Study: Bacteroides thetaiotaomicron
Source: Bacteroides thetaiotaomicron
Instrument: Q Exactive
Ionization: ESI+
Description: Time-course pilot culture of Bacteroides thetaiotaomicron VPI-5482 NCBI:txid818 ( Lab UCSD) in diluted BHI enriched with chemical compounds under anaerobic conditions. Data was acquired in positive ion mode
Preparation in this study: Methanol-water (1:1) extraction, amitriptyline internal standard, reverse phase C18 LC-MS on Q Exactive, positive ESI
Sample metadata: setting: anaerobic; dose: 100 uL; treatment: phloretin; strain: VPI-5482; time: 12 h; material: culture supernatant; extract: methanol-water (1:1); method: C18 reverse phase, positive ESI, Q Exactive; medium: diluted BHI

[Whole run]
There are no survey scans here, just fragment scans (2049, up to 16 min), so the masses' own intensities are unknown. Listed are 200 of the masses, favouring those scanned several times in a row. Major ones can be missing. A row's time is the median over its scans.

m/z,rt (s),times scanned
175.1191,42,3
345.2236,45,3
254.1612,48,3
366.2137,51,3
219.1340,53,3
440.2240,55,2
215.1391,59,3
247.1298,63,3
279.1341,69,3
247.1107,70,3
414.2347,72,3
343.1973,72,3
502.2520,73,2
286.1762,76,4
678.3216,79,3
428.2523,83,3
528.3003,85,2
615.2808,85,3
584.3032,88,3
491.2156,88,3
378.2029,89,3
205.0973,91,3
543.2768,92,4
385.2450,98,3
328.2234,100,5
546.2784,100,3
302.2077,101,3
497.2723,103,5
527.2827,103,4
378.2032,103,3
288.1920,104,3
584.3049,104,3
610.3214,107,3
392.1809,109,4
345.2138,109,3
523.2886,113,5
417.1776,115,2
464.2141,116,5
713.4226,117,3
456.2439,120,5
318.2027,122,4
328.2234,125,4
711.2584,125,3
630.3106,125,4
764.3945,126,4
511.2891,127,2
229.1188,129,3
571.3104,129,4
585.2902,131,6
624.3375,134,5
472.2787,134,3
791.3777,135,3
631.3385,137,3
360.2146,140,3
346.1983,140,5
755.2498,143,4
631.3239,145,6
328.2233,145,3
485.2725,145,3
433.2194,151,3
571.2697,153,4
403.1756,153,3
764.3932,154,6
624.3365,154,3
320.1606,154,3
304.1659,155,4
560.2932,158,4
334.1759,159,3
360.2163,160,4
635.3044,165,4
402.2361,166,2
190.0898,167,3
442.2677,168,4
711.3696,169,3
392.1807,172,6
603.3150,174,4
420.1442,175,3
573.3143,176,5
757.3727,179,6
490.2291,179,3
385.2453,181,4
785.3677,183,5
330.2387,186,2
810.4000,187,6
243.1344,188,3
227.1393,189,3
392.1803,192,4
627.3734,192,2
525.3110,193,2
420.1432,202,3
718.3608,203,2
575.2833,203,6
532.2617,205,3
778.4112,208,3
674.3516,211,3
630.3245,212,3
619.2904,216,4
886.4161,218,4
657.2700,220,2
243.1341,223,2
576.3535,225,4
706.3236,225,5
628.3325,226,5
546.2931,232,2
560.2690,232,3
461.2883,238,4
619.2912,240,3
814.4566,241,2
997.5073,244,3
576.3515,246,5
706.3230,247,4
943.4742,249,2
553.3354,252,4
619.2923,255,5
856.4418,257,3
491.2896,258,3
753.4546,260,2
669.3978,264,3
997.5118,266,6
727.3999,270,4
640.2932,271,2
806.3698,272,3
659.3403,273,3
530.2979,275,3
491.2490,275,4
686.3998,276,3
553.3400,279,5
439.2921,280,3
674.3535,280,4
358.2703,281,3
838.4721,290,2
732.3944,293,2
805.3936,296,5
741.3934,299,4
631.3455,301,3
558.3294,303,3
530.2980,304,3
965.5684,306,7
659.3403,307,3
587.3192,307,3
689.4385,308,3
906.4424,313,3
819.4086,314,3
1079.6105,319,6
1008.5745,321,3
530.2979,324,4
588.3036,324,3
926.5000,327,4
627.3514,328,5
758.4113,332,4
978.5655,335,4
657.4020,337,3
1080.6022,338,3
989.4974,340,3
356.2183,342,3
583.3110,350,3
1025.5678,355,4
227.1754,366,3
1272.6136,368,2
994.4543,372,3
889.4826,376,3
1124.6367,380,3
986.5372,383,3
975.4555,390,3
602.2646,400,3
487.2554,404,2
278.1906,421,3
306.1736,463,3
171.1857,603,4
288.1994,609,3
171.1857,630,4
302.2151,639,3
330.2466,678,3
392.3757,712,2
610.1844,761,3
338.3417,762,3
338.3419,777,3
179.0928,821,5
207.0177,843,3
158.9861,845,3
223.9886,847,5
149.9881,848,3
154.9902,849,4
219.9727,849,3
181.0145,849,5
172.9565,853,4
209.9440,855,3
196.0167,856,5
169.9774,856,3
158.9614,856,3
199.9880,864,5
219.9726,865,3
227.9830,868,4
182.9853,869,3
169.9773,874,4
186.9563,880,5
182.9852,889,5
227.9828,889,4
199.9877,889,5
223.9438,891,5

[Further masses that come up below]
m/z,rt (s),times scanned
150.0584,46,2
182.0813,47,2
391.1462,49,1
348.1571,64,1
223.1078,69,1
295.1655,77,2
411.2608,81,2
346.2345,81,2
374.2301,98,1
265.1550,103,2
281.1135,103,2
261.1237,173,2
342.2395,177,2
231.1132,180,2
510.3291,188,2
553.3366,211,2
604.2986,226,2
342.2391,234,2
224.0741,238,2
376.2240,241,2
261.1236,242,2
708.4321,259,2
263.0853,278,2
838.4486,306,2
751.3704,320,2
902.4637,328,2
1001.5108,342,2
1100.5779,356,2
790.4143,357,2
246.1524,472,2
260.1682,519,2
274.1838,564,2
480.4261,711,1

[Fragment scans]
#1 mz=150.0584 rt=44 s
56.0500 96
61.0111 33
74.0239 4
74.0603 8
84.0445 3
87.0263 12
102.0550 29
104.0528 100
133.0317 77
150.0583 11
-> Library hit: Methionine; C5H11NO2S; [M+H]+; CSCCC(N)C(=O)O.
Fragment ions:
150.0583: C5H12NO2S+ (precursor)
133.0317: C5H9O2S+ loss of NH3
104.0528: C4H10NS+ loss of CH2O2
102.0550: C4H8NO2+ loss of CH4S
87.0263: C4H7S+ loss of CH5NO2
84.0445: C4H6NO+
74.0603: C3H8NO+ loss of C2H4OS
74.0239: C2H4NO2+ loss of C3H8S
61.0111: C2H5S+ loss of C3H7NO2
56.0500: C3H6N+ loss of C2H6O2S

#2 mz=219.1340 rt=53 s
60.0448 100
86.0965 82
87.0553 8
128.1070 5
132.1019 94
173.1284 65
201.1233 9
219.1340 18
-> Neutral formula C9H18N2O4 ([M+H]+); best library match Serylleucine, SMILES CC(C)CC(NC(=O)C(N)CO)C(=O)O. Stereochemistry is not determined.
Fragment ions:
219.1340: C9H19N2O4+ (precursor)
201.1233: C9H17N2O3+ loss of H2O
173.1284: C8H17N2O2+ loss of CH2O2
132.1019: C6H14NO2+ loss of C3H5NO2
128.1070: C7H14NO+ loss of C2H5NO3
87.0553: C3H7N2O+
86.0965: C5H12N+
60.0448: C2H6NO+

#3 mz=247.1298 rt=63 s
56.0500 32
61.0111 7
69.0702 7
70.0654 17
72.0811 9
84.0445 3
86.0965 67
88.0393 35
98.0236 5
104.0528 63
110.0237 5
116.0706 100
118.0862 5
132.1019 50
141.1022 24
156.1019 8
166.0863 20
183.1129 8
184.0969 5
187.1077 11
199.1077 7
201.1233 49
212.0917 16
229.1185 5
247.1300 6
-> [M+H]+ of C10H18N2O5; a weak lead is Asp-Ile, CCC(C)C(NC(=O)C(N)CC(=O)O)C(=O)O or something close to it. Class: Carboxylic acids and derivatives.
Fragment ions:
247.1300: C10H19N2O5+ (precursor)
229.1185: C10H17N2O4+ loss of H2O
212.0917: C10H14NO4+ loss of H2O + NH3
201.1233: C9H17N2O3+ loss of CH2O2
199.1077: C9H15N2O3+ loss of CH4O2
187.1077: C8H15N2O3+ loss of C2H4O2
184.0969: C9H14NO3+ loss of CH5NO2
183.1129: C9H15N2O2+ loss of CH2O2 + H2O
166.0863: C9H12NO2+
156.1019: C8H14NO2+ loss of C2H5NO3
141.1022: C7H13N2O+
132.1019: C6H14NO2+
118.0862: C5H12NO2+
116.0706: C5H10NO2+
110.0237: C5H4NO2+
98.0236: C4H4NO2+
88.0393: C3H6NO2+
86.0965: C5H12N+
72.0811: C4H10N+
70.0654: C4H8N+
69.0702: C5H9+
56.0500: C3H6N+

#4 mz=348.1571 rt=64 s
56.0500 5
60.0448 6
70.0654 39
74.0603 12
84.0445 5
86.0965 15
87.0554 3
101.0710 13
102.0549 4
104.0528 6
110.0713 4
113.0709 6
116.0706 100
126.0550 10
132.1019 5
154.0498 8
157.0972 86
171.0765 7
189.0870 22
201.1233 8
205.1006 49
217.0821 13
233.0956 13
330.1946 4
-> [M+H]+ of C14H25N3O5S; a weak lead is Thr-Met-Pro, CSCCC(NC(=O)C(N)C(C)O)C(=O)N1CCCC1C(=O)O or something close to it.
Fragment ions:
233.0956: C9H17N2O3S+
217.0821: C8H13N2O5+
205.1006: C8H17N2O2S+
201.1233: C9H17N2O3+
189.0870: C7H13N2O4+
171.0765: C7H11N2O3+
157.0972: C7H13N2O2+
154.0498: C7H8NO3+
132.1019: C6H14NO2+
126.0550: C6H8NO2+
116.0706: C5H10NO2+
113.0709: C5H9N2O+
104.0528: C4H10NS+
101.0710: C4H9N2O+
86.0965: C5H12N+
84.0445: C4H6NO+
74.0603: C3H8NO+
70.0654: C4H8N+
60.0448: C2H6NO+
56.0500: C3H6N+

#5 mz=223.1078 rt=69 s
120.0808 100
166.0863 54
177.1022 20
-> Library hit: Glycyl-L-phenylalanine; C11H14N2O3; [M+H]+; NCC(=O)NC(Cc1ccccc1)C(=O)O.
Fragment ions:
177.1022: C10H13N2O+ loss of CH2O2
166.0863: C9H12NO2+ (*NC(Cc1ccccc1)C(=O)O)
120.0808: C8H10N+ phenylalanine immonium

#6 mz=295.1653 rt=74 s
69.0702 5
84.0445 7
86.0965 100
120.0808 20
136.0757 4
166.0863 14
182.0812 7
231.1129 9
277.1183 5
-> [M+H]+ of C15H22N2O4; a weak lead is H-Leu-Tyr-OH, CC(C)CC(N)C(=O)NC(Cc1ccc(O)cc1)C(=O)O or something close to it.
Fragment ions:
231.1129: C13H15N2O2+
182.0812: C9H12NO3+
166.0863: C9H12NO2+
120.0808: C8H10N+
86.0965: C5H12N+
84.0445: C4H6NO+
69.0702: C5H9+

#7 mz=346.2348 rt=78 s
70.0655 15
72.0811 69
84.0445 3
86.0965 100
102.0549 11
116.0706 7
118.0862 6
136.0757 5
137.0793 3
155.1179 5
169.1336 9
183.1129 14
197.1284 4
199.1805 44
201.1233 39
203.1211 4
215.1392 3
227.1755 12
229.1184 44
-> [M+H]+ of C16H31N3O5; a weak lead is Leu-Thr-Ile, CCC(C)C(NC(=O)C(NC(=O)C(N)CC(C)C)C(C)O)C(=O)O or something close to it.
Fragment ions:
229.1184: C10H17N2O4+
227.1755: C12H23N2O2+
201.1233: C9H17N2O3+
199.1805: C11H23N2O+
183.1129: C9H15N2O2+
169.1336: C9H17N2O+
155.1179: C8H15N2O+
136.0757: C8H10NO+
118.0862: C5H12NO2+
116.0706: C5H10NO2+
102.0549: C4H8NO2+
86.0965: C5H12N+
72.0811: C4H10N+
70.0655: C4H8N+

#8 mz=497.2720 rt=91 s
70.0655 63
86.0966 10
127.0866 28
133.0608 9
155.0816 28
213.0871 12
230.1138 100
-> [M+H]+ of C22H36N6O7; a weak lead is CCC(C)C(NC(=O)C1CCCN1C(=O)CN)C(=O)N1CCCC1C(=O)NC(CC(N)=O)C(=O)O or something close to it. Class: Polypeptides.
Fragment ions:
230.1138: C9H16N3O4+
213.0871: C9H13N2O4+
155.0816: C7H11N2O2+
133.0608: C4H9N2O3+
127.0866: C6H11N2O+
86.0966: C5H12N+
70.0655: C4H8N+
Candidates for C22H36N6O7 [M+H]+, with the chance of each:
0.20 CCC(C)C(NC(=O)C1CCCN1C(=O)CN)C(=O)N1CCCC1C(=O)NC(CC(N)=O)C(=O)O
0.06 CC(C)CC(NC(=O)C1CCCN1C(=O)CN)C(=O)N1CCCC1C(=O)NC(CC(N)=O)C(=O)O (in silico)
0.74 something else

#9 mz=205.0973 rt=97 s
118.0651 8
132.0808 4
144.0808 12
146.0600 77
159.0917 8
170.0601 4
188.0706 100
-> Tryptophan, C11H12N2O2, [M+H]+, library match (level 2). SMILES NC(Cc1c[nH]c2ccccc12)C(=O)O The spectrum does not separate it from O=C(O)CNCc1c[nH]c2ccccc12.
Fragment ions:
188.0706: C11H10NO2+ loss of NH3
170.0601: C11H8NO+ loss of H2O + NH3
159.0917: C10H11N2+ loss of CH2O2
146.0600: C9H8NO+ loss of C2H5NO
144.0808: C10H10N+ loss of CH3NO2
132.0808: C9H10N+ loss of C2H3NO2
118.0651: C8H8N+ loss of C3H5NO2

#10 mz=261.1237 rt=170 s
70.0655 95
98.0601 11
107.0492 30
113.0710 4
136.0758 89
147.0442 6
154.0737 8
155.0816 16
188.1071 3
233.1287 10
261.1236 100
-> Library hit: cyclo(tyrosyl-prolyl); C14H16N2O3; [M+H]+; O=C1C(Cc2ccc(O)cc2)N=C(O)C2CCCN12.
Fragment ions:
261.1236: C14H17N2O3+ (precursor)
233.1287: C13H17N2O2+ loss of CO
188.1071: C12H14NO+ loss of C2H3NO2
155.0816: C7H11N2O2+ (*C1N=C(O)C2CCCN2C1=O)
147.0442: C9H7O2+
136.0758: C8H10NO+ tyrosine immonium
113.0710: C5H9N2O+
107.0492: C7H7O+ hydroxybenzyl
98.0601: C5H8NO+
70.0655: C4H8N+ pyrrolinium (proline/pyrrolidine immonium)

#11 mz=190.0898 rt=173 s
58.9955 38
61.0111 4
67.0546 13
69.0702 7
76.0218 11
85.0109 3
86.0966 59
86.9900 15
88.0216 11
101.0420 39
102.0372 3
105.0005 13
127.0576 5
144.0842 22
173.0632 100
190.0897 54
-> [M+H]+ of C8H15NO2S; best candidate, uncertain: 2-(2-methylpropyl)-1,3-thiazolidine-4-carboxylic acid, CC(C)CC1NC(C(=O)O)CS1.
Fragment ions:
190.0897: C8H16NO2S+ (precursor)
173.0632: C8H13O2S+ loss of NH3
144.0842: C7H14NS+ loss of CH2O2
127.0576: C7H11S+ loss of CH5NO2
105.0005: C3H5O2S+ loss of C5H11N
101.0420: C5H9S+ loss of C3H7NO2
88.0216: C3H6NS+
86.9900: C3H3OS+
86.0966: C5H12N+
76.0218: C2H6NS+
69.0702: C5H9+
67.0546: C5H7+
61.0111: C2H5S+
58.9955: C2H3S+
Candidates for C8H15NO2S [M+H]+, with the chance of each:
0.67 2-(2-methylpropyl)-1,3-thiazolidine-4-carboxylic acid, CC(C)CC1NC(C(=O)O)CS1
0.05 2-butan-2-yl-1,3-thiazolidine-4-carboxylic acid, CCC(C)C1NC(C(=O)O)CS1
0.28 something else

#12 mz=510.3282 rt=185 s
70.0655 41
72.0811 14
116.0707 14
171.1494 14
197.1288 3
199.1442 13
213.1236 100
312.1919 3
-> Likely CC(C)C(N)C(=O)NC(C(=O)NC(C(=O)N1CCCC1C(=O)N1CCCC1C(=O)O)C(C)C)C(C)C or a close isomer (C25H43N5O6, [M+H]+). Class: Polypeptides.
Fragment ions:
213.1236: C10H17N2O3+
199.1442: C10H19N2O2+
171.1494: C9H19N2O+
116.0707: C5H10NO2+
72.0811: C4H10N+
70.0655: C4H8N+

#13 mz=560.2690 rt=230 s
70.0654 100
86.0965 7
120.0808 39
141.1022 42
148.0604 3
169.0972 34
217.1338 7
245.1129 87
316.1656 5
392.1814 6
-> Likely CC(N)C(=O)N1CCCC1C(=O)NC(Cc1ccccc1)C(=O)N1CCCC1C(=O)NC(CCC(=O)O)C(=O)O or a close isomer (C27H37N5O8, [M+H]+).
Fragment ions:
392.1814: C19H26N3O6+
316.1656: C17H22N3O3+
245.1129: C10H17N2O5+
217.1338: C13H17N2O+
169.0972: C8H13N2O2+
141.1022: C7H13N2O+
120.0808: C8H10N+
86.0965: C5H12N+
70.0654: C4H8N+

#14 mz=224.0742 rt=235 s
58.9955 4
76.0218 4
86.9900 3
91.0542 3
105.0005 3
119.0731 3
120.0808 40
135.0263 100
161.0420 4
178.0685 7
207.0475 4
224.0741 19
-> [M+H]+ of C11H13NO2S; best candidate, uncertain: 2-benzyl-1,3-thiazolidine-4-carboxylic acid, O=C(O)C1CSC(Cc2ccccc2)N1.
Fragment ions:
224.0741: C11H14NO2S+ (precursor)
207.0475: C11H11O2S+ loss of NH3
178.0685: C10H12NS+ loss of CH2O2
135.0263: C8H7S+ loss of C3H7NO2
120.0808: C8H10N+
76.0218: C2H6NS+
58.9955: C2H3S+
Candidates for C11H13NO2S [M+H]+, with the chance of each:
0.68 2-benzyl-1,3-thiazolidine-4-carboxylic acid, O=C(O)C1CSC(Cc2ccccc2)N1
0.04 2-(4-methylphenyl)-1,3-thiazolidine-4-carboxylic acid, Cc1ccc(C2NC(C(=O)O)CS2)cc1
0.28 something else

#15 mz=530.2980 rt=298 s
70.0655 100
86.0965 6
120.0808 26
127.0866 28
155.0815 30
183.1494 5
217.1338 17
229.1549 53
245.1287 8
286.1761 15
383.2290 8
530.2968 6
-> [M+H]+ of C27H39N5O6; a weak lead is CCC(C)C(NC(=O)C1CCCN1C(=O)CNC(=O)C1CCCN1C(=O)C(N)Cc1ccccc1)C(=O)O or something close to it.
Fragment ions:
530.2968: C27H40N5O6+ (precursor)
383.2290: C18H31N4O5+
286.1761: C13H24N3O4+
245.1287: C14H17N2O2+
229.1549: C11H21N2O3+
217.1338: C13H17N2O+
183.1494: C10H19N2O+
155.0815: C7H11N2O2+
127.0866: C6H11N2O+
120.0808: C8H10N+
86.0965: C5H12N+
70.0655: C4H8N+
Candidates for C27H39N5O6 [M+H]+, with the chance of each:
0.40 CCC(C)C(NC(=O)C1CCCN1C(=O)CNC(=O)C1CCCN1C(=O)C(N)Cc1ccccc1)C(=O)O
0.04 CC(C)CC(NC(=O)C1CCCN1C(=O)CNC(=O)C1CCCN1C(=O)C(N)Cc1ccccc1)C(=O)O (in silico)
0.56 something else

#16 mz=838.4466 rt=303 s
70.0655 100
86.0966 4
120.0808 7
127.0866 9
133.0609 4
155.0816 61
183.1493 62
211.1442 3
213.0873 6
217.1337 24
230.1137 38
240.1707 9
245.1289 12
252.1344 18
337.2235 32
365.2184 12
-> [M+H]+ of C41H59N9O10; a weak lead is CCC(C)C(NC(=O)C1CCCN1C(=O)CNC(=O)C1CCCN1C(=O)C(Cc1ccccc1)NC(=O)C1CCCN1)C(=O)N1CCCC1C(=O)NC(CC(N)=O)C(=O)O or something close to it.
Fragment ions:
252.1344: C12H18N3O3+
245.1289: C14H17N2O2+
240.1707: C12H22N3O2+
230.1137: C9H16N3O4+
217.1337: C13H17N2O+
213.0873: C9H13N2O4+
183.1493: C10H19N2O+
155.0816: C7H11N2O2+
133.0609: C4H9N2O3+
127.0866: C6H11N2O+
120.0808: C8H10N+
70.0655: C4H8N+
Candidates for C41H59N9O10 [M+H]+, with the chance of each:
0.42 CCC(C)C(NC(=O)C1CCCN1C(=O)CNC(=O)C1CCCN1C(=O)C(Cc1ccccc1)NC(=O)C1CCCN1)C(=O)N1CCCC1C(=O)NC(CC(N)=O)C(=O)O
0.03 CC(C)CC(NC(=O)C1CCCN1C(=O)CNC(=O)C1CCCN1C(=O)C(Cc1ccccc1)NC(=O)C1CCCN1)C(=O)N1CCCC1C(=O)NC(CC(N)=O)C(=O)O (in silico)
0.55 something else

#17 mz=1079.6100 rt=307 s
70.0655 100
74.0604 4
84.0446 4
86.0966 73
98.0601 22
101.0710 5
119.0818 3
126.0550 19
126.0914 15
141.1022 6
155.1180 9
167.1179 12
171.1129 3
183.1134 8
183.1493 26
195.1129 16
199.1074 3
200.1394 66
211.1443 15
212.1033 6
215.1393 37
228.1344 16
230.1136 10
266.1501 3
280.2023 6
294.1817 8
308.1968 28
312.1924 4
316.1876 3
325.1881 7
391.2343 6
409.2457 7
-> [M+H]+ of C49H82N12O15; a weak lead is CCC(C)C(NC(=O)C(N)CC(N)=O)C(=O)N1CCCC1C(=O)N1CCCC1C(=O)NC(CC(C)C)C(=O)NC(C(=O)NC(CCC(N)=O)C(=O)NC(C(=O)N1CCCC1C(=O)NC(C(=O)O)C(C)C)C(C)O)C(C)O or something close to it.
Fragment ions:
308.1968: C16H26N3O3+
294.1817: C15H24N3O3+
280.2023: C15H26N3O2+
230.1136: C9H16N3O4+
228.1344: C10H18N3O3+
215.1393: C10H19N2O3+
212.1033: C9H14N3O3+
211.1443: C11H19N2O2+
200.1394: C9H18N3O2+
195.1129: C10H15N2O2+
183.1493: C10H19N2O+
183.1134: C9H15N2O2+
167.1179: C9H15N2O+
155.1180: C8H15N2O+
141.1022: C7H13N2O+
126.0914: C7H12NO+
126.0550: C6H8NO2+
101.0710: C4H9N2O+
98.0601: C5H8NO+
86.0966: C5H12N+
70.0655: C4H8N+
Candidates for C49H82N12O15 [M+H]+, with the chance of each:
0.25 CCC(C)C(NC(=O)C(N)CC(N)=O)C(=O)N1CCCC1C(=O)N1CCCC1C(=O)NC(CC(C)C)C(=O)NC(C(=O)NC(CCC(N)=O)C(=O)NC(C(=O)N1CCCC1C(=O)NC(C(=O)O)C(C)C)C(C)O)C(C)O
0.75 something else

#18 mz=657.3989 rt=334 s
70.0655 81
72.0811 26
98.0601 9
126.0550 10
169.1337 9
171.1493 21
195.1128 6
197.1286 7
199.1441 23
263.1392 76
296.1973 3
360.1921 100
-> [M+H]+ of C34H52N6O7; a weak lead is CC(C)C(N)C(=O)NC(C(=O)NC(C(=O)N1CCCC1C(=O)N1CCCC1C(=O)NC(Cc1ccccc1)C(=O)O)C(C)C)C(C)C or something close to it.
Fragment ions:
360.1921: C19H26N3O4+
263.1392: C14H19N2O3+
199.1441: C10H19N2O2+
197.1286: C10H17N2O2+
195.1128: C10H15N2O2+
171.1493: C9H19N2O+
169.1337: C9H17N2O+
126.0550: C6H8NO2+
98.0601: C5H8NO+
72.0811: C4H10N+
70.0655: C4H8N+

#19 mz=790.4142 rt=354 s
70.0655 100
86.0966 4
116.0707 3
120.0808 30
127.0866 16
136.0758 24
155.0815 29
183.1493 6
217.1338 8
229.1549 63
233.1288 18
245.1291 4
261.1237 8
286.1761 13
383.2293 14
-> [M+H]+ of C41H55N7O9; a weak lead is CCC(C)C(NC(=O)C1CCCN1C(=O)CNC(=O)C1CCCN1C(=O)C(Cc1ccccc1)NC(=O)C1CCCN1C(=O)C(N)Cc1ccc(O)cc1)C(=O)O or something close to it.
Fragment ions:
383.2293: C18H31N4O5+
286.1761: C13H24N3O4+
261.1237: C14H17N2O3+
245.1291: C14H17N2O2+
233.1288: C13H17N2O2+
229.1549: C11H21N2O3+
217.1338: C13H17N2O+
183.1493: C10H19N2O+
155.0815: C7H11N2O2+
136.0758: C8H10NO+
127.0866: C6H11N2O+
120.0808: C8H10N+
70.0655: C4H8N+

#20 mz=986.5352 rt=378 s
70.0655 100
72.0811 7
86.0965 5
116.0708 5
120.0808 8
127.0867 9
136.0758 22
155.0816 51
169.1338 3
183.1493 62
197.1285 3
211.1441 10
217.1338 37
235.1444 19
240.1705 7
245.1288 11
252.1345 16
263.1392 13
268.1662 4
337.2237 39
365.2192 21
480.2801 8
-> [M+H]+ of C51H71N9O11; a weak lead is CCC(C)C(NC(=O)C1CCCN1C(=O)CNC(=O)C1CCCN1C(=O)C(Cc1ccccc1)NC(=O)C1CCCN1C(=O)C(Cc1ccc(O)cc1)NC(=O)C(N)C(C)C)C(=O)N1CCCC1C(=O)O or something close to it.
Fragment ions:
337.2237: C17H29N4O3+
263.1392: C14H19N2O3+
252.1345: C12H18N3O3+
245.1288: C14H17N2O2+
240.1705: C12H22N3O2+
235.1444: C13H19N2O2+
217.1338: C13H17N2O+
211.1441: C11H19N2O2+
183.1493: C10H19N2O+
155.0816: C7H11N2O2+
136.0758: C8H10NO+
127.0867: C6H11N2O+
120.0808: C8H10N+
116.0708: C5H10NO2+
86.0965: C5H12N+
72.0811: C4H10N+
70.0655: C4H8N+
Candidates for C51H71N9O11 [M+H]+, with the chance of each:
0.35 CCC(C)C(NC(=O)C1CCCN1C(=O)CNC(=O)C1CCCN1C(=O)C(Cc1ccccc1)NC(=O)C1CCCN1C(=O)C(Cc1ccc(O)cc1)NC(=O)C(N)C(C)C)C(=O)N1CCCC1C(=O)O
0.65 something else

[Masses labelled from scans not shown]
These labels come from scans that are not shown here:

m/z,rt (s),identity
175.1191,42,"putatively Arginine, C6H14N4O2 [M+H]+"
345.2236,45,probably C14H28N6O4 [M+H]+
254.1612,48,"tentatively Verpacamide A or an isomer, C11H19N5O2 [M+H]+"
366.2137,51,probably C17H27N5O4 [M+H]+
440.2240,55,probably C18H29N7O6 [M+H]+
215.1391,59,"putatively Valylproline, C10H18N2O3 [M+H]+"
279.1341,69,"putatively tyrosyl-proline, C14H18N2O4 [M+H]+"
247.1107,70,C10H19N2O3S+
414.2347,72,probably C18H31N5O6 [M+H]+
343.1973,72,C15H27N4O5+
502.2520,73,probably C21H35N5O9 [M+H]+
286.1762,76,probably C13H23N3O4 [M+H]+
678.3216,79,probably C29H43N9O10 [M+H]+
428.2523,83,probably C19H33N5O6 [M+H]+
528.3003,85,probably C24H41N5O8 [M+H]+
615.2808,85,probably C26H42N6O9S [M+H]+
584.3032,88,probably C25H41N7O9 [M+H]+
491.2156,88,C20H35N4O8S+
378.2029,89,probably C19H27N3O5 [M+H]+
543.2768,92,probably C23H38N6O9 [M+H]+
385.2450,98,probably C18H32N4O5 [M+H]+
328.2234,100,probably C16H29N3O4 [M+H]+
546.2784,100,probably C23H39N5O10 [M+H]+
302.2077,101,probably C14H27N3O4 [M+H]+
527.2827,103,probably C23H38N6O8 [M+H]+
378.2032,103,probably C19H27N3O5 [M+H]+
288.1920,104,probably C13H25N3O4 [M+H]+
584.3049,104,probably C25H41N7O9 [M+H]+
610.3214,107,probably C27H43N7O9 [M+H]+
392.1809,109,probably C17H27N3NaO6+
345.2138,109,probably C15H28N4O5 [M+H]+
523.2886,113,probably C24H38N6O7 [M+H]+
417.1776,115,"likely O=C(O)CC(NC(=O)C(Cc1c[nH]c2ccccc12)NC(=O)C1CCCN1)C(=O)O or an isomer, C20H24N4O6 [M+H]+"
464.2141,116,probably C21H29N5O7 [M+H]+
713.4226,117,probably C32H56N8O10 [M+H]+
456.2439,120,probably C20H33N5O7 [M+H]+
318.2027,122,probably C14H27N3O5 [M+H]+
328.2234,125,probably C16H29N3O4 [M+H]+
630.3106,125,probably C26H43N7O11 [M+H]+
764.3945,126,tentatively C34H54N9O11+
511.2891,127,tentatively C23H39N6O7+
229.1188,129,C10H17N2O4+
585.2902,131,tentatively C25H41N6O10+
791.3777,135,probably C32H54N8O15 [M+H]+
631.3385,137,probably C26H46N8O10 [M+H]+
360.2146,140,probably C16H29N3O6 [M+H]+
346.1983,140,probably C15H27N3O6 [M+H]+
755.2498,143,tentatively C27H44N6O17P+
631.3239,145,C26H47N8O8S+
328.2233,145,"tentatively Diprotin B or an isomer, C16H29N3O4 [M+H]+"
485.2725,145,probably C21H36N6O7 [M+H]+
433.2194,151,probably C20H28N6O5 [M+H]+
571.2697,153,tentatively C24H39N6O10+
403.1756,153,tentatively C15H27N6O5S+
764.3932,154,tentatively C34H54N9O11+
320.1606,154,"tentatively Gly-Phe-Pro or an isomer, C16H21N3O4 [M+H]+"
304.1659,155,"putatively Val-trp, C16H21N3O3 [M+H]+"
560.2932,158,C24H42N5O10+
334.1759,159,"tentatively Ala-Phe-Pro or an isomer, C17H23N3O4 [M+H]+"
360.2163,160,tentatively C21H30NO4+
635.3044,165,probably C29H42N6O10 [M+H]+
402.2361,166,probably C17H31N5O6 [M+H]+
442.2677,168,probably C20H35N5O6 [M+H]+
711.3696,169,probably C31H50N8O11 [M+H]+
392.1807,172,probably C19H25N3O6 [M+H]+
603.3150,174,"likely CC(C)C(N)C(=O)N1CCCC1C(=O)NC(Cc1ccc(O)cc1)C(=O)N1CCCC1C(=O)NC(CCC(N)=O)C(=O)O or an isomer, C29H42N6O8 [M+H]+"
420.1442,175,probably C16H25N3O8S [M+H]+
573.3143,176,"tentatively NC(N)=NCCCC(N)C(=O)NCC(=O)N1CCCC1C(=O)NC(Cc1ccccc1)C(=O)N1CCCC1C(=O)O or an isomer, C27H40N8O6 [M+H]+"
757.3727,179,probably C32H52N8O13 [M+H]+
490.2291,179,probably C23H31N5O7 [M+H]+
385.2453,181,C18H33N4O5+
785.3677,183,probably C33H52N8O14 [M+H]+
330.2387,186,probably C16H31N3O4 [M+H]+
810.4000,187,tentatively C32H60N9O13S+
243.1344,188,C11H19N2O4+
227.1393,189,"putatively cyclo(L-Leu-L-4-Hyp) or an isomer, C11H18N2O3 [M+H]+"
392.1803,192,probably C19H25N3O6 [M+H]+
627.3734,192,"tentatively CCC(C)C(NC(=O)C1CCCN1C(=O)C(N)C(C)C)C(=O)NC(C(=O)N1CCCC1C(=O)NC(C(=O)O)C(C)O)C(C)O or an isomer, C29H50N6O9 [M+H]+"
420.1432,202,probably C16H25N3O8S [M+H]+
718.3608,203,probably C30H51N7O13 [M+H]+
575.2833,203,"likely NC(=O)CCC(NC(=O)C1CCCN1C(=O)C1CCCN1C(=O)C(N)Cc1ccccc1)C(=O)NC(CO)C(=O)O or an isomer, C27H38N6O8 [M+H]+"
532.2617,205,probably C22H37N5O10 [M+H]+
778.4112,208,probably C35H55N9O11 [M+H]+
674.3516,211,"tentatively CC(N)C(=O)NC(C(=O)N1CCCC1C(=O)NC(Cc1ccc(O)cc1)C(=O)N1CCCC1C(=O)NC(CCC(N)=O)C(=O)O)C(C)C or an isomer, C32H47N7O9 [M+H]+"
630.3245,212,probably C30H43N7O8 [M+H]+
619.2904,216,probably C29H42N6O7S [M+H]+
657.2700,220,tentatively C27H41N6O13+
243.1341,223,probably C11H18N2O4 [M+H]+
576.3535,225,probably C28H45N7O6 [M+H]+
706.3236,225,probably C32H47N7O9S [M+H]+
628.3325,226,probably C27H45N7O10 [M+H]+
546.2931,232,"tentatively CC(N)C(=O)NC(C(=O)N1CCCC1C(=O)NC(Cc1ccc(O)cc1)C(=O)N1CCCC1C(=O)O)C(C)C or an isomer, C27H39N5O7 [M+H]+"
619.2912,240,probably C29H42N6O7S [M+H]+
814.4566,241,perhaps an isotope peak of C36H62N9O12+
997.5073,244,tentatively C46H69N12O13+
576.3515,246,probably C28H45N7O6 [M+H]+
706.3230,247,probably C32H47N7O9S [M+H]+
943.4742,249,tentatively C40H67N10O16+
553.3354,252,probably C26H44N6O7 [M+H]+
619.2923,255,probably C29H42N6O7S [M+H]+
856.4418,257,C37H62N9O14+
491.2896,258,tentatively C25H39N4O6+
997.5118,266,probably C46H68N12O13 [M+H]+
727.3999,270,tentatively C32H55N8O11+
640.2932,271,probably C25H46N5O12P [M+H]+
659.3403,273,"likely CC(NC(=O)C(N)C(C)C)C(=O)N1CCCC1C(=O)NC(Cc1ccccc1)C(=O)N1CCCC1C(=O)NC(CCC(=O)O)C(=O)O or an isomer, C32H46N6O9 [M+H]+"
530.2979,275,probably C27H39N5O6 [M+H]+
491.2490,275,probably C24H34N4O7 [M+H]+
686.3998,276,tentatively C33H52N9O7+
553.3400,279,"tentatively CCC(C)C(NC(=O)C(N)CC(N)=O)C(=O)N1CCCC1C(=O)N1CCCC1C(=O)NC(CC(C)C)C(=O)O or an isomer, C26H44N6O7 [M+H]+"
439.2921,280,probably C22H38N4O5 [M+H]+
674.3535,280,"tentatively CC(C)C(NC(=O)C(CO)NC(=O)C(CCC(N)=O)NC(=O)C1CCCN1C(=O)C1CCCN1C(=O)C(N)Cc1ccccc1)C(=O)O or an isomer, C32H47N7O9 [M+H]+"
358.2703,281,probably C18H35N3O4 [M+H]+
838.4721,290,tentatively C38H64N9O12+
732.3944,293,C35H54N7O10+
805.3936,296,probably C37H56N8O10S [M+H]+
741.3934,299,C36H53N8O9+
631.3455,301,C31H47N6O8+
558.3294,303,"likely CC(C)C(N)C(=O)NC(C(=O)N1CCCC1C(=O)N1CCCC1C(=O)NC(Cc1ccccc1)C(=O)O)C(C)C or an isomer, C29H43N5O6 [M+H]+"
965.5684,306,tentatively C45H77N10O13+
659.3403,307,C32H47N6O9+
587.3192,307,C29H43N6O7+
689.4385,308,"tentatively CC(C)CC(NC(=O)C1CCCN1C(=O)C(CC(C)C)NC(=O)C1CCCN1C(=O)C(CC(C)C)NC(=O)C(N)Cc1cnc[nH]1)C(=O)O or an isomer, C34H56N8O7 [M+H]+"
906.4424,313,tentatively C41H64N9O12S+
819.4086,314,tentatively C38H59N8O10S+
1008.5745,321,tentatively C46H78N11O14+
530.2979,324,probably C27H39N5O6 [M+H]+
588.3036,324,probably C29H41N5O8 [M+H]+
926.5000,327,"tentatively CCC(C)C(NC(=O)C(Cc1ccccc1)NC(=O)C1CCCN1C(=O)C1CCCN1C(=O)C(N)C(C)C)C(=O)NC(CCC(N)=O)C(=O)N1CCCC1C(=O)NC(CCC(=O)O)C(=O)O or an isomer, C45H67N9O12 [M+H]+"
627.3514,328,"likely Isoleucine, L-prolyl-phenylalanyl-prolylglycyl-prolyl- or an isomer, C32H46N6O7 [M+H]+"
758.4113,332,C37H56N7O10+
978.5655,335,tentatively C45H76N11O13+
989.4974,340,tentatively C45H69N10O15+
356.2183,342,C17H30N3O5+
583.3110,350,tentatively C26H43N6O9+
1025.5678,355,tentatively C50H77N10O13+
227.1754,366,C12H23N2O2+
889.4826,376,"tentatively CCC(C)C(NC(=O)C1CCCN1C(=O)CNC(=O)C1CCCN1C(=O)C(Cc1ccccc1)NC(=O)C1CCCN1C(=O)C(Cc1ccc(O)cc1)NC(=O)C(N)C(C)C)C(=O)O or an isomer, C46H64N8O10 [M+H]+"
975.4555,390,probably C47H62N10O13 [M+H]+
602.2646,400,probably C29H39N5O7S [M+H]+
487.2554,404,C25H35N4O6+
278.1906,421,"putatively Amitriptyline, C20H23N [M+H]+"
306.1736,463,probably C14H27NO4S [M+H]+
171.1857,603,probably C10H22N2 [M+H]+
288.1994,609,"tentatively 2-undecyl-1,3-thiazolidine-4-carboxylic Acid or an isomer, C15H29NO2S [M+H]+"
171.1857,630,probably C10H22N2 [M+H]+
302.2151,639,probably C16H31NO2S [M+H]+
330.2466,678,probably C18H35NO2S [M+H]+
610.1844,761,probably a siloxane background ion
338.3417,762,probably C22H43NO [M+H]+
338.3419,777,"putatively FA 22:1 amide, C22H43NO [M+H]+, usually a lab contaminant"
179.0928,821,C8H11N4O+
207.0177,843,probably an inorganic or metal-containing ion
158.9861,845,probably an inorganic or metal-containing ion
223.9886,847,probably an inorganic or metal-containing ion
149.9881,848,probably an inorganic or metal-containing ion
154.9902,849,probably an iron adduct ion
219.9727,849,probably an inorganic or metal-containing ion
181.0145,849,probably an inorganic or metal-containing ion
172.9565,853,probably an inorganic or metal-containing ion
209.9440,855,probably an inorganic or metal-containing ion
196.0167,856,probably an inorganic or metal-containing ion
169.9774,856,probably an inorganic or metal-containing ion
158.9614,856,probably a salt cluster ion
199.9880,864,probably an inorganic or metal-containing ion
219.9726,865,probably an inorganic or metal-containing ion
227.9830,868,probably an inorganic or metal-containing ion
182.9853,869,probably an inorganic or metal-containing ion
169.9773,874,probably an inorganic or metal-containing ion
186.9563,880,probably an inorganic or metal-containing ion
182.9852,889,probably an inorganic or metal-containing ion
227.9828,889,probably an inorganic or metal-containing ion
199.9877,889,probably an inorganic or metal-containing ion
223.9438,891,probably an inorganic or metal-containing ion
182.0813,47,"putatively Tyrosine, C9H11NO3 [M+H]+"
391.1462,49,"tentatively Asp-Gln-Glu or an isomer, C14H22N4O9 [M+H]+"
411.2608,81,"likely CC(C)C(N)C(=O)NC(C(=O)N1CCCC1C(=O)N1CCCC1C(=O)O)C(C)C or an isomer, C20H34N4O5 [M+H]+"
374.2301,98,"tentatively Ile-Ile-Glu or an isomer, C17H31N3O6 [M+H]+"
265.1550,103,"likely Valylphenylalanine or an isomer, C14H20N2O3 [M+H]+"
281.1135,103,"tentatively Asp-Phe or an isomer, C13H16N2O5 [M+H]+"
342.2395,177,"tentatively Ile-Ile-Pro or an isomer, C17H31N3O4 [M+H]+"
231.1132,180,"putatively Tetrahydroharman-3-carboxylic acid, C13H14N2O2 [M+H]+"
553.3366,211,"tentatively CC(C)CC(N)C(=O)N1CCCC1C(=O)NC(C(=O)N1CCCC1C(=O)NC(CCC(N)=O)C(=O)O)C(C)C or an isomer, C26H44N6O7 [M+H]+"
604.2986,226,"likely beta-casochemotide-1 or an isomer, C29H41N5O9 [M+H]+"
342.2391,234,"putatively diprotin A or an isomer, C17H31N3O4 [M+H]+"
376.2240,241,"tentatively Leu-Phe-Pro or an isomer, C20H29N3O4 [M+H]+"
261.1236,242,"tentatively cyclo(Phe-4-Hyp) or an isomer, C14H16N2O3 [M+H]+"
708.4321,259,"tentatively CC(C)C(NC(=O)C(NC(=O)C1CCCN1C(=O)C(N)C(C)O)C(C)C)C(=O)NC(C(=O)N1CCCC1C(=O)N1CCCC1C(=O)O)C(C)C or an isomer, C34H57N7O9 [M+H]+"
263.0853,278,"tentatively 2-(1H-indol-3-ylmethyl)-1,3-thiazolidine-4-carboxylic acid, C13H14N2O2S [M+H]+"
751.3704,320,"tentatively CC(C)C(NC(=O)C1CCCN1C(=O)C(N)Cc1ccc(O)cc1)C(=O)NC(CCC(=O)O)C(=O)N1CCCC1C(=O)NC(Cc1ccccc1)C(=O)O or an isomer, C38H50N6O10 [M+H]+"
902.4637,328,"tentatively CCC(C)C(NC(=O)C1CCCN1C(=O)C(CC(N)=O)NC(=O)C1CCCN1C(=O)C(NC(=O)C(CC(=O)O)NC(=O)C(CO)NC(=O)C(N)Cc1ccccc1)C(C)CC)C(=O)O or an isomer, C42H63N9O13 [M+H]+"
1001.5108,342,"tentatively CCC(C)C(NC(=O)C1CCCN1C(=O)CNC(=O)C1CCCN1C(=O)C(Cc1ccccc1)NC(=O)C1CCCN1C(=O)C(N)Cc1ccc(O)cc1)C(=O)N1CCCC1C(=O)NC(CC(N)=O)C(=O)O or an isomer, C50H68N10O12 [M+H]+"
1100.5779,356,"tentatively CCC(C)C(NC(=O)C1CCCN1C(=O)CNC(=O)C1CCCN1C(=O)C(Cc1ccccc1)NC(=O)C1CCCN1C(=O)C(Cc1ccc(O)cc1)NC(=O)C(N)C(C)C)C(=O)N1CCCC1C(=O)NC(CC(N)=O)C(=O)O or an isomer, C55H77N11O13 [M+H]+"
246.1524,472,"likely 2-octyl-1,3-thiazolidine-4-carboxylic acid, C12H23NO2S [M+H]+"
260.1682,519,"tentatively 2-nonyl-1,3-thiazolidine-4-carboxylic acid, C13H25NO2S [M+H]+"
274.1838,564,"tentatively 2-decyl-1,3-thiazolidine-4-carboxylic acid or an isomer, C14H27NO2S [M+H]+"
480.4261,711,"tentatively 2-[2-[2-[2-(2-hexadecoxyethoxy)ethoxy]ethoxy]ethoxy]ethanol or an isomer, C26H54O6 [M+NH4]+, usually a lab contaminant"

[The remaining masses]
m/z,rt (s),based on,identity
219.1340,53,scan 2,"putatively Serylleucine or an isomer, C9H18N2O4 [M+H]+"
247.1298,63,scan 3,"tentatively Asp-Ile or an isomer, C10H18N2O5 [M+H]+"
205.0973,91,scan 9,"putatively Tryptophan or an isomer, C11H12N2O2 [M+H]+"
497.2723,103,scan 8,"tentatively CCC(C)C(NC(=O)C1CCCN1C(=O)CN)C(=O)N1CCCC1C(=O)NC(CC(N)=O)C(=O)O or an isomer, C22H36N6O7 [M+H]+"
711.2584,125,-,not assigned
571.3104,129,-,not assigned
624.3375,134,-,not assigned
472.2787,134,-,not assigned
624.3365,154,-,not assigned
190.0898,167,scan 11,"tentatively 2-(2-methylpropyl)-1,3-thiazolidine-4-carboxylic acid, C8H15NO2S [M+H]+"
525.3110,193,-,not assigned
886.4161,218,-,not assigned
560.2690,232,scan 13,"likely CC(N)C(=O)N1CCCC1C(=O)NC(Cc1ccccc1)C(=O)N1CCCC1C(=O)NC(CCC(=O)O)C(=O)O or an isomer, C27H37N5O8 [M+H]+"
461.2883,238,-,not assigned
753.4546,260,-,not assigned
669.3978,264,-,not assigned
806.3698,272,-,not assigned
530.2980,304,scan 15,"tentatively CCC(C)C(NC(=O)C1CCCN1C(=O)CNC(=O)C1CCCN1C(=O)C(N)Cc1ccccc1)C(=O)O or an isomer, C27H39N5O6 [M+H]+"
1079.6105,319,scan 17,"tentatively CCC(C)C(NC(=O)C(N)CC(N)=O)C(=O)N1CCCC1C(=O)N1CCCC1C(=O)NC(CC(C)C)C(=O)NC(C(=O)NC(CCC(N)=O)C(=O)NC(C(=O)N1CCCC1C(=O)NC(C(=O)O)C(C)C)C(C)O)C(C)O or an isomer, C49H82N12O15 [M+H]+"
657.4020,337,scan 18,"tentatively CC(C)C(N)C(=O)NC(C(=O)NC(C(=O)N1CCCC1C(=O)N1CCCC1C(=O)NC(Cc1ccccc1)C(=O)O)C(C)C)C(C)C or an isomer, C34H52N6O7 [M+H]+"
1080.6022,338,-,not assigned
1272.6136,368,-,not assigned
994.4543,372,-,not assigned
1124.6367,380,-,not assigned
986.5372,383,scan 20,"tentatively CCC(C)C(NC(=O)C1CCCN1C(=O)CNC(=O)C1CCCN1C(=O)C(Cc1ccccc1)NC(=O)C1CCCN1C(=O)C(Cc1ccc(O)cc1)NC(=O)C(N)C(C)C)C(=O)N1CCCC1C(=O)O or an isomer, C51H71N9O11 [M+H]+"
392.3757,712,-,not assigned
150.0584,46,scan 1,"putatively Methionine, C5H11NO2S [M+H]+"
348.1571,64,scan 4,"tentatively Thr-Met-Pro or an isomer, C14H25N3O5S [M+H]+"
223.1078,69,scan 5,"putatively Glycyl-L-phenylalanine, C11H14N2O3 [M+H]+"
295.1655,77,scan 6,"tentatively H-Leu-Tyr-OH or an isomer, C15H22N2O4 [M+H]+"
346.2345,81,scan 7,"tentatively Leu-Thr-Ile or an isomer, C16H31N3O5 [M+H]+"
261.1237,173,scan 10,"putatively cyclo(tyrosyl-prolyl), C14H16N2O3 [M+H]+"
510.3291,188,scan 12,"likely CC(C)C(N)C(=O)NC(C(=O)NC(C(=O)N1CCCC1C(=O)N1CCCC1C(=O)O)C(C)C)C(C)C or an isomer, C25H43N5O6 [M+H]+"
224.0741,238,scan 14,"tentatively 2-benzyl-1,3-thiazolidine-4-carboxylic acid, C11H13NO2S [M+H]+"
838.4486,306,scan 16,"tentatively CCC(C)C(NC(=O)C1CCCN1C(=O)CNC(=O)C1CCCN1C(=O)C(Cc1ccccc1)NC(=O)C1CCCN1)C(=O)N1CCCC1C(=O)NC(CC(N)=O)C(=O)O or an isomer, C41H59N9O10 [M+H]+"
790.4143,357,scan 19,"tentatively CCC(C)C(NC(=O)C1CCCN1C(=O)CNC(=O)C1CCCN1C(=O)C(Cc1ccccc1)NC(=O)C1CCCN1C(=O)C(N)Cc1ccc(O)cc1)C(=O)O or an isomer, C41H55N7O9 [M+H]+"

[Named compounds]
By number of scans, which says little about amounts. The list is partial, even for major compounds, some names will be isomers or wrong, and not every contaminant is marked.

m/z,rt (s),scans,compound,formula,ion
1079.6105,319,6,tentatively CCC(C)C(NC(=O)C(N)CC(N)=O)C(=O)N1CCCC1C(=O)N1CCCC1C(=O)NC(CC(C)C)C(=O)NC(C(=O)NC(CCC(N)=O)C(=O)NC(C(=O)N1CCCC1C(=O)NC(C(=O)O)C(C)C)C(C)O)C(C)O or an isomer,C49H82N12O15,[M+H]+
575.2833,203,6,likely NC(=O)CCC(NC(=O)C1CCCN1C(=O)C1CCCN1C(=O)C(N)Cc1ccccc1)C(=O)NC(CO)C(=O)O or an isomer,C27H38N6O8,[M+H]+
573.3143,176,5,tentatively NC(N)=NCCCC(N)C(=O)NCC(=O)N1CCCC1C(=O)NC(Cc1ccccc1)C(=O)N1CCCC1C(=O)O or an isomer,C27H40N8O6,[M+H]+
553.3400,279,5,tentatively CCC(C)C(NC(=O)C(N)CC(N)=O)C(=O)N1CCCC1C(=O)N1CCCC1C(=O)NC(CC(C)C)C(=O)O or an isomer,C26H44N6O7,[M+H]+
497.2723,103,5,tentatively CCC(C)C(NC(=O)C1CCCN1C(=O)CN)C(=O)N1CCCC1C(=O)NC(CC(N)=O)C(=O)O or an isomer,C22H36N6O7,[M+H]+
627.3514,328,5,"likely Isoleucine, L-prolyl-phenylalanyl-prolylglycyl-prolyl- or an isomer",C32H46N6O7,[M+H]+
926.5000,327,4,tentatively CCC(C)C(NC(=O)C(Cc1ccccc1)NC(=O)C1CCCN1C(=O)C1CCCN1C(=O)C(N)C(C)C)C(=O)NC(CCC(N)=O)C(=O)N1CCCC1C(=O)NC(CCC(=O)O)C(=O)O or an isomer,C45H67N9O12,[M+H]+
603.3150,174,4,likely CC(C)C(N)C(=O)N1CCCC1C(=O)NC(Cc1ccc(O)cc1)C(=O)N1CCCC1C(=O)NC(CCC(N)=O)C(=O)O or an isomer,C29H42N6O8,[M+H]+
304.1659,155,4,putatively Val-trp,C16H21N3O3,[M+H]+
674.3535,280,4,tentatively CC(C)C(NC(=O)C(CO)NC(=O)C(CCC(N)=O)NC(=O)C1CCCN1C(=O)C1CCCN1C(=O)C(N)Cc1ccccc1)C(=O)O or an isomer,C32H47N7O9,[M+H]+
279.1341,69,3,putatively tyrosyl-proline,C14H18N2O4,[M+H]+
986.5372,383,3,tentatively CCC(C)C(NC(=O)C1CCCN1C(=O)CNC(=O)C1CCCN1C(=O)C(Cc1ccccc1)NC(=O)C1CCCN1C(=O)C(Cc1ccc(O)cc1)NC(=O)C(N)C(C)C)C(=O)N1CCCC1C(=O)O or an isomer,C51H71N9O11,[M+H]+
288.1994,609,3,"tentatively 2-undecyl-1,3-thiazolidine-4-carboxylic Acid or an isomer",C15H29NO2S,[M+H]+
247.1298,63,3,tentatively Asp-Ile or an isomer,C10H18N2O5,[M+H]+
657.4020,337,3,tentatively CC(C)C(N)C(=O)NC(C(=O)NC(C(=O)N1CCCC1C(=O)N1CCCC1C(=O)NC(Cc1ccccc1)C(=O)O)C(C)C)C(C)C or an isomer,C34H52N6O7,[M+H]+
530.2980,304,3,tentatively CCC(C)C(NC(=O)C1CCCN1C(=O)CNC(=O)C1CCCN1C(=O)C(N)Cc1ccccc1)C(=O)O or an isomer,C27H39N5O6,[M+H]+
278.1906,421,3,putatively Amitriptyline,C20H23N,[M+H]+
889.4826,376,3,tentatively CCC(C)C(NC(=O)C1CCCN1C(=O)CNC(=O)C1CCCN1C(=O)C(Cc1ccccc1)NC(=O)C1CCCN1C(=O)C(Cc1ccc(O)cc1)NC(=O)C(N)C(C)C)C(=O)O or an isomer,C46H64N8O10,[M+H]+
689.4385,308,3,tentatively CC(C)CC(NC(=O)C1CCCN1C(=O)C(CC(C)C)NC(=O)C1CCCN1C(=O)C(CC(C)C)NC(=O)C(N)Cc1cnc[nH]1)C(=O)O or an isomer,C34H56N8O7,[M+H]+
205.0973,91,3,putatively Tryptophan or an isomer,C11H12N2O2,[M+H]+
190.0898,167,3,"tentatively 2-(2-methylpropyl)-1,3-thiazolidine-4-carboxylic acid",C8H15NO2S,[M+H]+
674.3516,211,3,tentatively CC(N)C(=O)NC(C(=O)N1CCCC1C(=O)NC(Cc1ccc(O)cc1)C(=O)N1CCCC1C(=O)NC(CCC(N)=O)C(=O)O)C(C)C or an isomer,C32H47N7O9,[M+H]+
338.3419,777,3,"putatively FA 22:1 amide, usually a lab contaminant",C22H43NO,[M+H]+
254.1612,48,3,tentatively Verpacamide A or an isomer,C11H19N5O2,[M+H]+
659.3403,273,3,likely CC(NC(=O)C(N)C(C)C)C(=O)N1CCCC1C(=O)NC(Cc1ccccc1)C(=O)N1CCCC1C(=O)NC(CCC(=O)O)C(=O)O or an isomer,C32H46N6O9,[M+H]+
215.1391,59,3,putatively Valylproline,C10H18N2O3,[M+H]+
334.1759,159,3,tentatively Ala-Phe-Pro or an isomer,C17H23N3O4,[M+H]+
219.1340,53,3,putatively Serylleucine or an isomer,C9H18N2O4,[M+H]+
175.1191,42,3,putatively Arginine,C6H14N4O2,[M+H]+
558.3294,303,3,likely CC(C)C(N)C(=O)NC(C(=O)N1CCCC1C(=O)N1CCCC1C(=O)NC(Cc1ccccc1)C(=O)O)C(C)C or an isomer,C29H43N5O6,[M+H]+
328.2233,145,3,tentatively Diprotin B or an isomer,C16H29N3O4,[M+H]+
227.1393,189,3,putatively cyclo(L-Leu-L-4-Hyp) or an isomer,C11H18N2O3,[M+H]+
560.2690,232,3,likely CC(N)C(=O)N1CCCC1C(=O)NC(Cc1ccccc1)C(=O)N1CCCC1C(=O)NC(CCC(=O)O)C(=O)O or an isomer,C27H37N5O8,[M+H]+
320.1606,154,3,tentatively Gly-Phe-Pro or an isomer,C16H21N3O4,[M+H]+
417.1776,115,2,likely O=C(O)CC(NC(=O)C(Cc1c[nH]c2ccccc12)NC(=O)C1CCCN1)C(=O)O or an isomer,C20H24N4O6,[M+H]+
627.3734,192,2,tentatively CCC(C)C(NC(=O)C1CCCN1C(=O)C(N)C(C)C)C(=O)NC(C(=O)N1CCCC1C(=O)NC(C(=O)O)C(C)O)C(C)O or an isomer,C29H50N6O9,[M+H]+
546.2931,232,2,tentatively CC(N)C(=O)NC(C(=O)N1CCCC1C(=O)NC(Cc1ccc(O)cc1)C(=O)N1CCCC1C(=O)O)C(C)C or an isomer,C27H39N5O7,[M+H]+
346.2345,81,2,tentatively Leu-Thr-Ile or an isomer,C16H31N3O5,[M+H]+
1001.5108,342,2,tentatively CCC(C)C(NC(=O)C1CCCN1C(=O)CNC(=O)C1CCCN1C(=O)C(Cc1ccccc1)NC(=O)C1CCCN1C(=O)C(N)Cc1ccc(O)cc1)C(=O)N1CCCC1C(=O)NC(CC(N)=O)C(=O)O or an isomer,C50H68N10O12,[M+H]+
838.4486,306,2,tentatively CCC(C)C(NC(=O)C1CCCN1C(=O)CNC(=O)C1CCCN1C(=O)C(Cc1ccccc1)NC(=O)C1CCCN1)C(=O)N1CCCC1C(=O)NC(CC(N)=O)C(=O)O or an isomer,C41H59N9O10,[M+H]+
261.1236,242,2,tentatively cyclo(Phe-4-Hyp) or an isomer,C14H16N2O3,[M+H]+
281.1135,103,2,tentatively Asp-Phe or an isomer,C13H16N2O5,[M+H]+
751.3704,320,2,tentatively CC(C)C(NC(=O)C1CCCN1C(=O)C(N)Cc1ccc(O)cc1)C(=O)NC(CCC(=O)O)C(=O)N1CCCC1C(=O)NC(Cc1ccccc1)C(=O)O or an isomer,C38H50N6O10,[M+H]+
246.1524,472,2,"likely 2-octyl-1,3-thiazolidine-4-carboxylic acid",C12H23NO2S,[M+H]+
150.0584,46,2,putatively Methionine,C5H11NO2S,[M+H]+
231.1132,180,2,putatively Tetrahydroharman-3-carboxylic acid,C13H14N2O2,[M+H]+
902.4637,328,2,tentatively CCC(C)C(NC(=O)C1CCCN1C(=O)C(CC(N)=O)NC(=O)C1CCCN1C(=O)C(NC(=O)C(CC(=O)O)NC(=O)C(CO)NC(=O)C(N)Cc1ccccc1)C(C)CC)C(=O)O or an isomer,C42H63N9O13,[M+H]+
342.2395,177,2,tentatively Ile-Ile-Pro or an isomer,C17H31N3O4,[M+H]+
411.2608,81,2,likely CC(C)C(N)C(=O)NC(C(=O)N1CCCC1C(=O)N1CCCC1C(=O)O)C(C)C or an isomer,C20H34N4O5,[M+H]+
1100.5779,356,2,tentatively CCC(C)C(NC(=O)C1CCCN1C(=O)CNC(=O)C1CCCN1C(=O)C(Cc1ccccc1)NC(=O)C1CCCN1C(=O)C(Cc1ccc(O)cc1)NC(=O)C(N)C(C)C)C(=O)N1CCCC1C(=O)NC(CC(N)=O)C(=O)O or an isomer,C55H77N11O13,[M+H]+
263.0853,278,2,"tentatively 2-(1H-indol-3-ylmethyl)-1,3-thiazolidine-4-carboxylic acid",C13H14N2O2S,[M+H]+
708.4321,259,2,tentatively CC(C)C(NC(=O)C(NC(=O)C1CCCN1C(=O)C(N)C(C)O)C(C)C)C(=O)NC(C(=O)N1CCCC1C(=O)N1CCCC1C(=O)O)C(C)C or an isomer,C34H57N7O9,[M+H]+
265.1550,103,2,likely Valylphenylalanine or an isomer,C14H20N2O3,[M+H]+
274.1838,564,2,"tentatively 2-decyl-1,3-thiazolidine-4-carboxylic acid or an isomer",C14H27NO2S,[M+H]+
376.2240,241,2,tentatively Leu-Phe-Pro or an isomer,C20H29N3O4,[M+H]+
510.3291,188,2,likely CC(C)C(N)C(=O)NC(C(=O)NC(C(=O)N1CCCC1C(=O)N1CCCC1C(=O)O)C(C)C)C(C)C or an isomer,C25H43N5O6,[M+H]+
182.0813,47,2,putatively Tyrosine,C9H11NO3,[M+H]+
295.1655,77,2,tentatively H-Leu-Tyr-OH or an isomer,C15H22N2O4,[M+H]+
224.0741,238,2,"tentatively 2-benzyl-1,3-thiazolidine-4-carboxylic acid",C11H13NO2S,[M+H]+
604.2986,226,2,likely beta-casochemotide-1 or an isomer,C29H41N5O9,[M+H]+
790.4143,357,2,tentatively CCC(C)C(NC(=O)C1CCCN1C(=O)CNC(=O)C1CCCN1C(=O)C(Cc1ccccc1)NC(=O)C1CCCN1C(=O)C(N)Cc1ccc(O)cc1)C(=O)O or an isomer,C41H55N7O9,[M+H]+
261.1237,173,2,putatively cyclo(tyrosyl-prolyl),C14H16N2O3,[M+H]+
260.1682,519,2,"tentatively 2-nonyl-1,3-thiazolidine-4-carboxylic acid",C13H25NO2S,[M+H]+
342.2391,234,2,putatively diprotin A or an isomer,C17H31N3O4,[M+H]+
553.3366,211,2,tentatively CC(C)CC(N)C(=O)N1CCCC1C(=O)NC(C(=O)N1CCCC1C(=O)NC(CCC(N)=O)C(=O)O)C(C)C or an isomer,C26H44N6O7,[M+H]+
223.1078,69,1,putatively Glycyl-L-phenylalanine,C11H14N2O3,[M+H]+
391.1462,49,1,tentatively Asp-Gln-Glu or an isomer,C14H22N4O9,[M+H]+
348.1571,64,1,tentatively Thr-Met-Pro or an isomer,C14H25N3O5S,[M+H]+
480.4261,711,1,"tentatively 2-[2-[2-[2-(2-hexadecoxyethoxy)ethoxy]ethoxy]ethoxy]ethanol or an isomer, usually a lab contaminant",C26H54O6,[M+NH4]+
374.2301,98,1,tentatively Ile-Ile-Glu or an isomer,C17H31N3O6,[M+H]+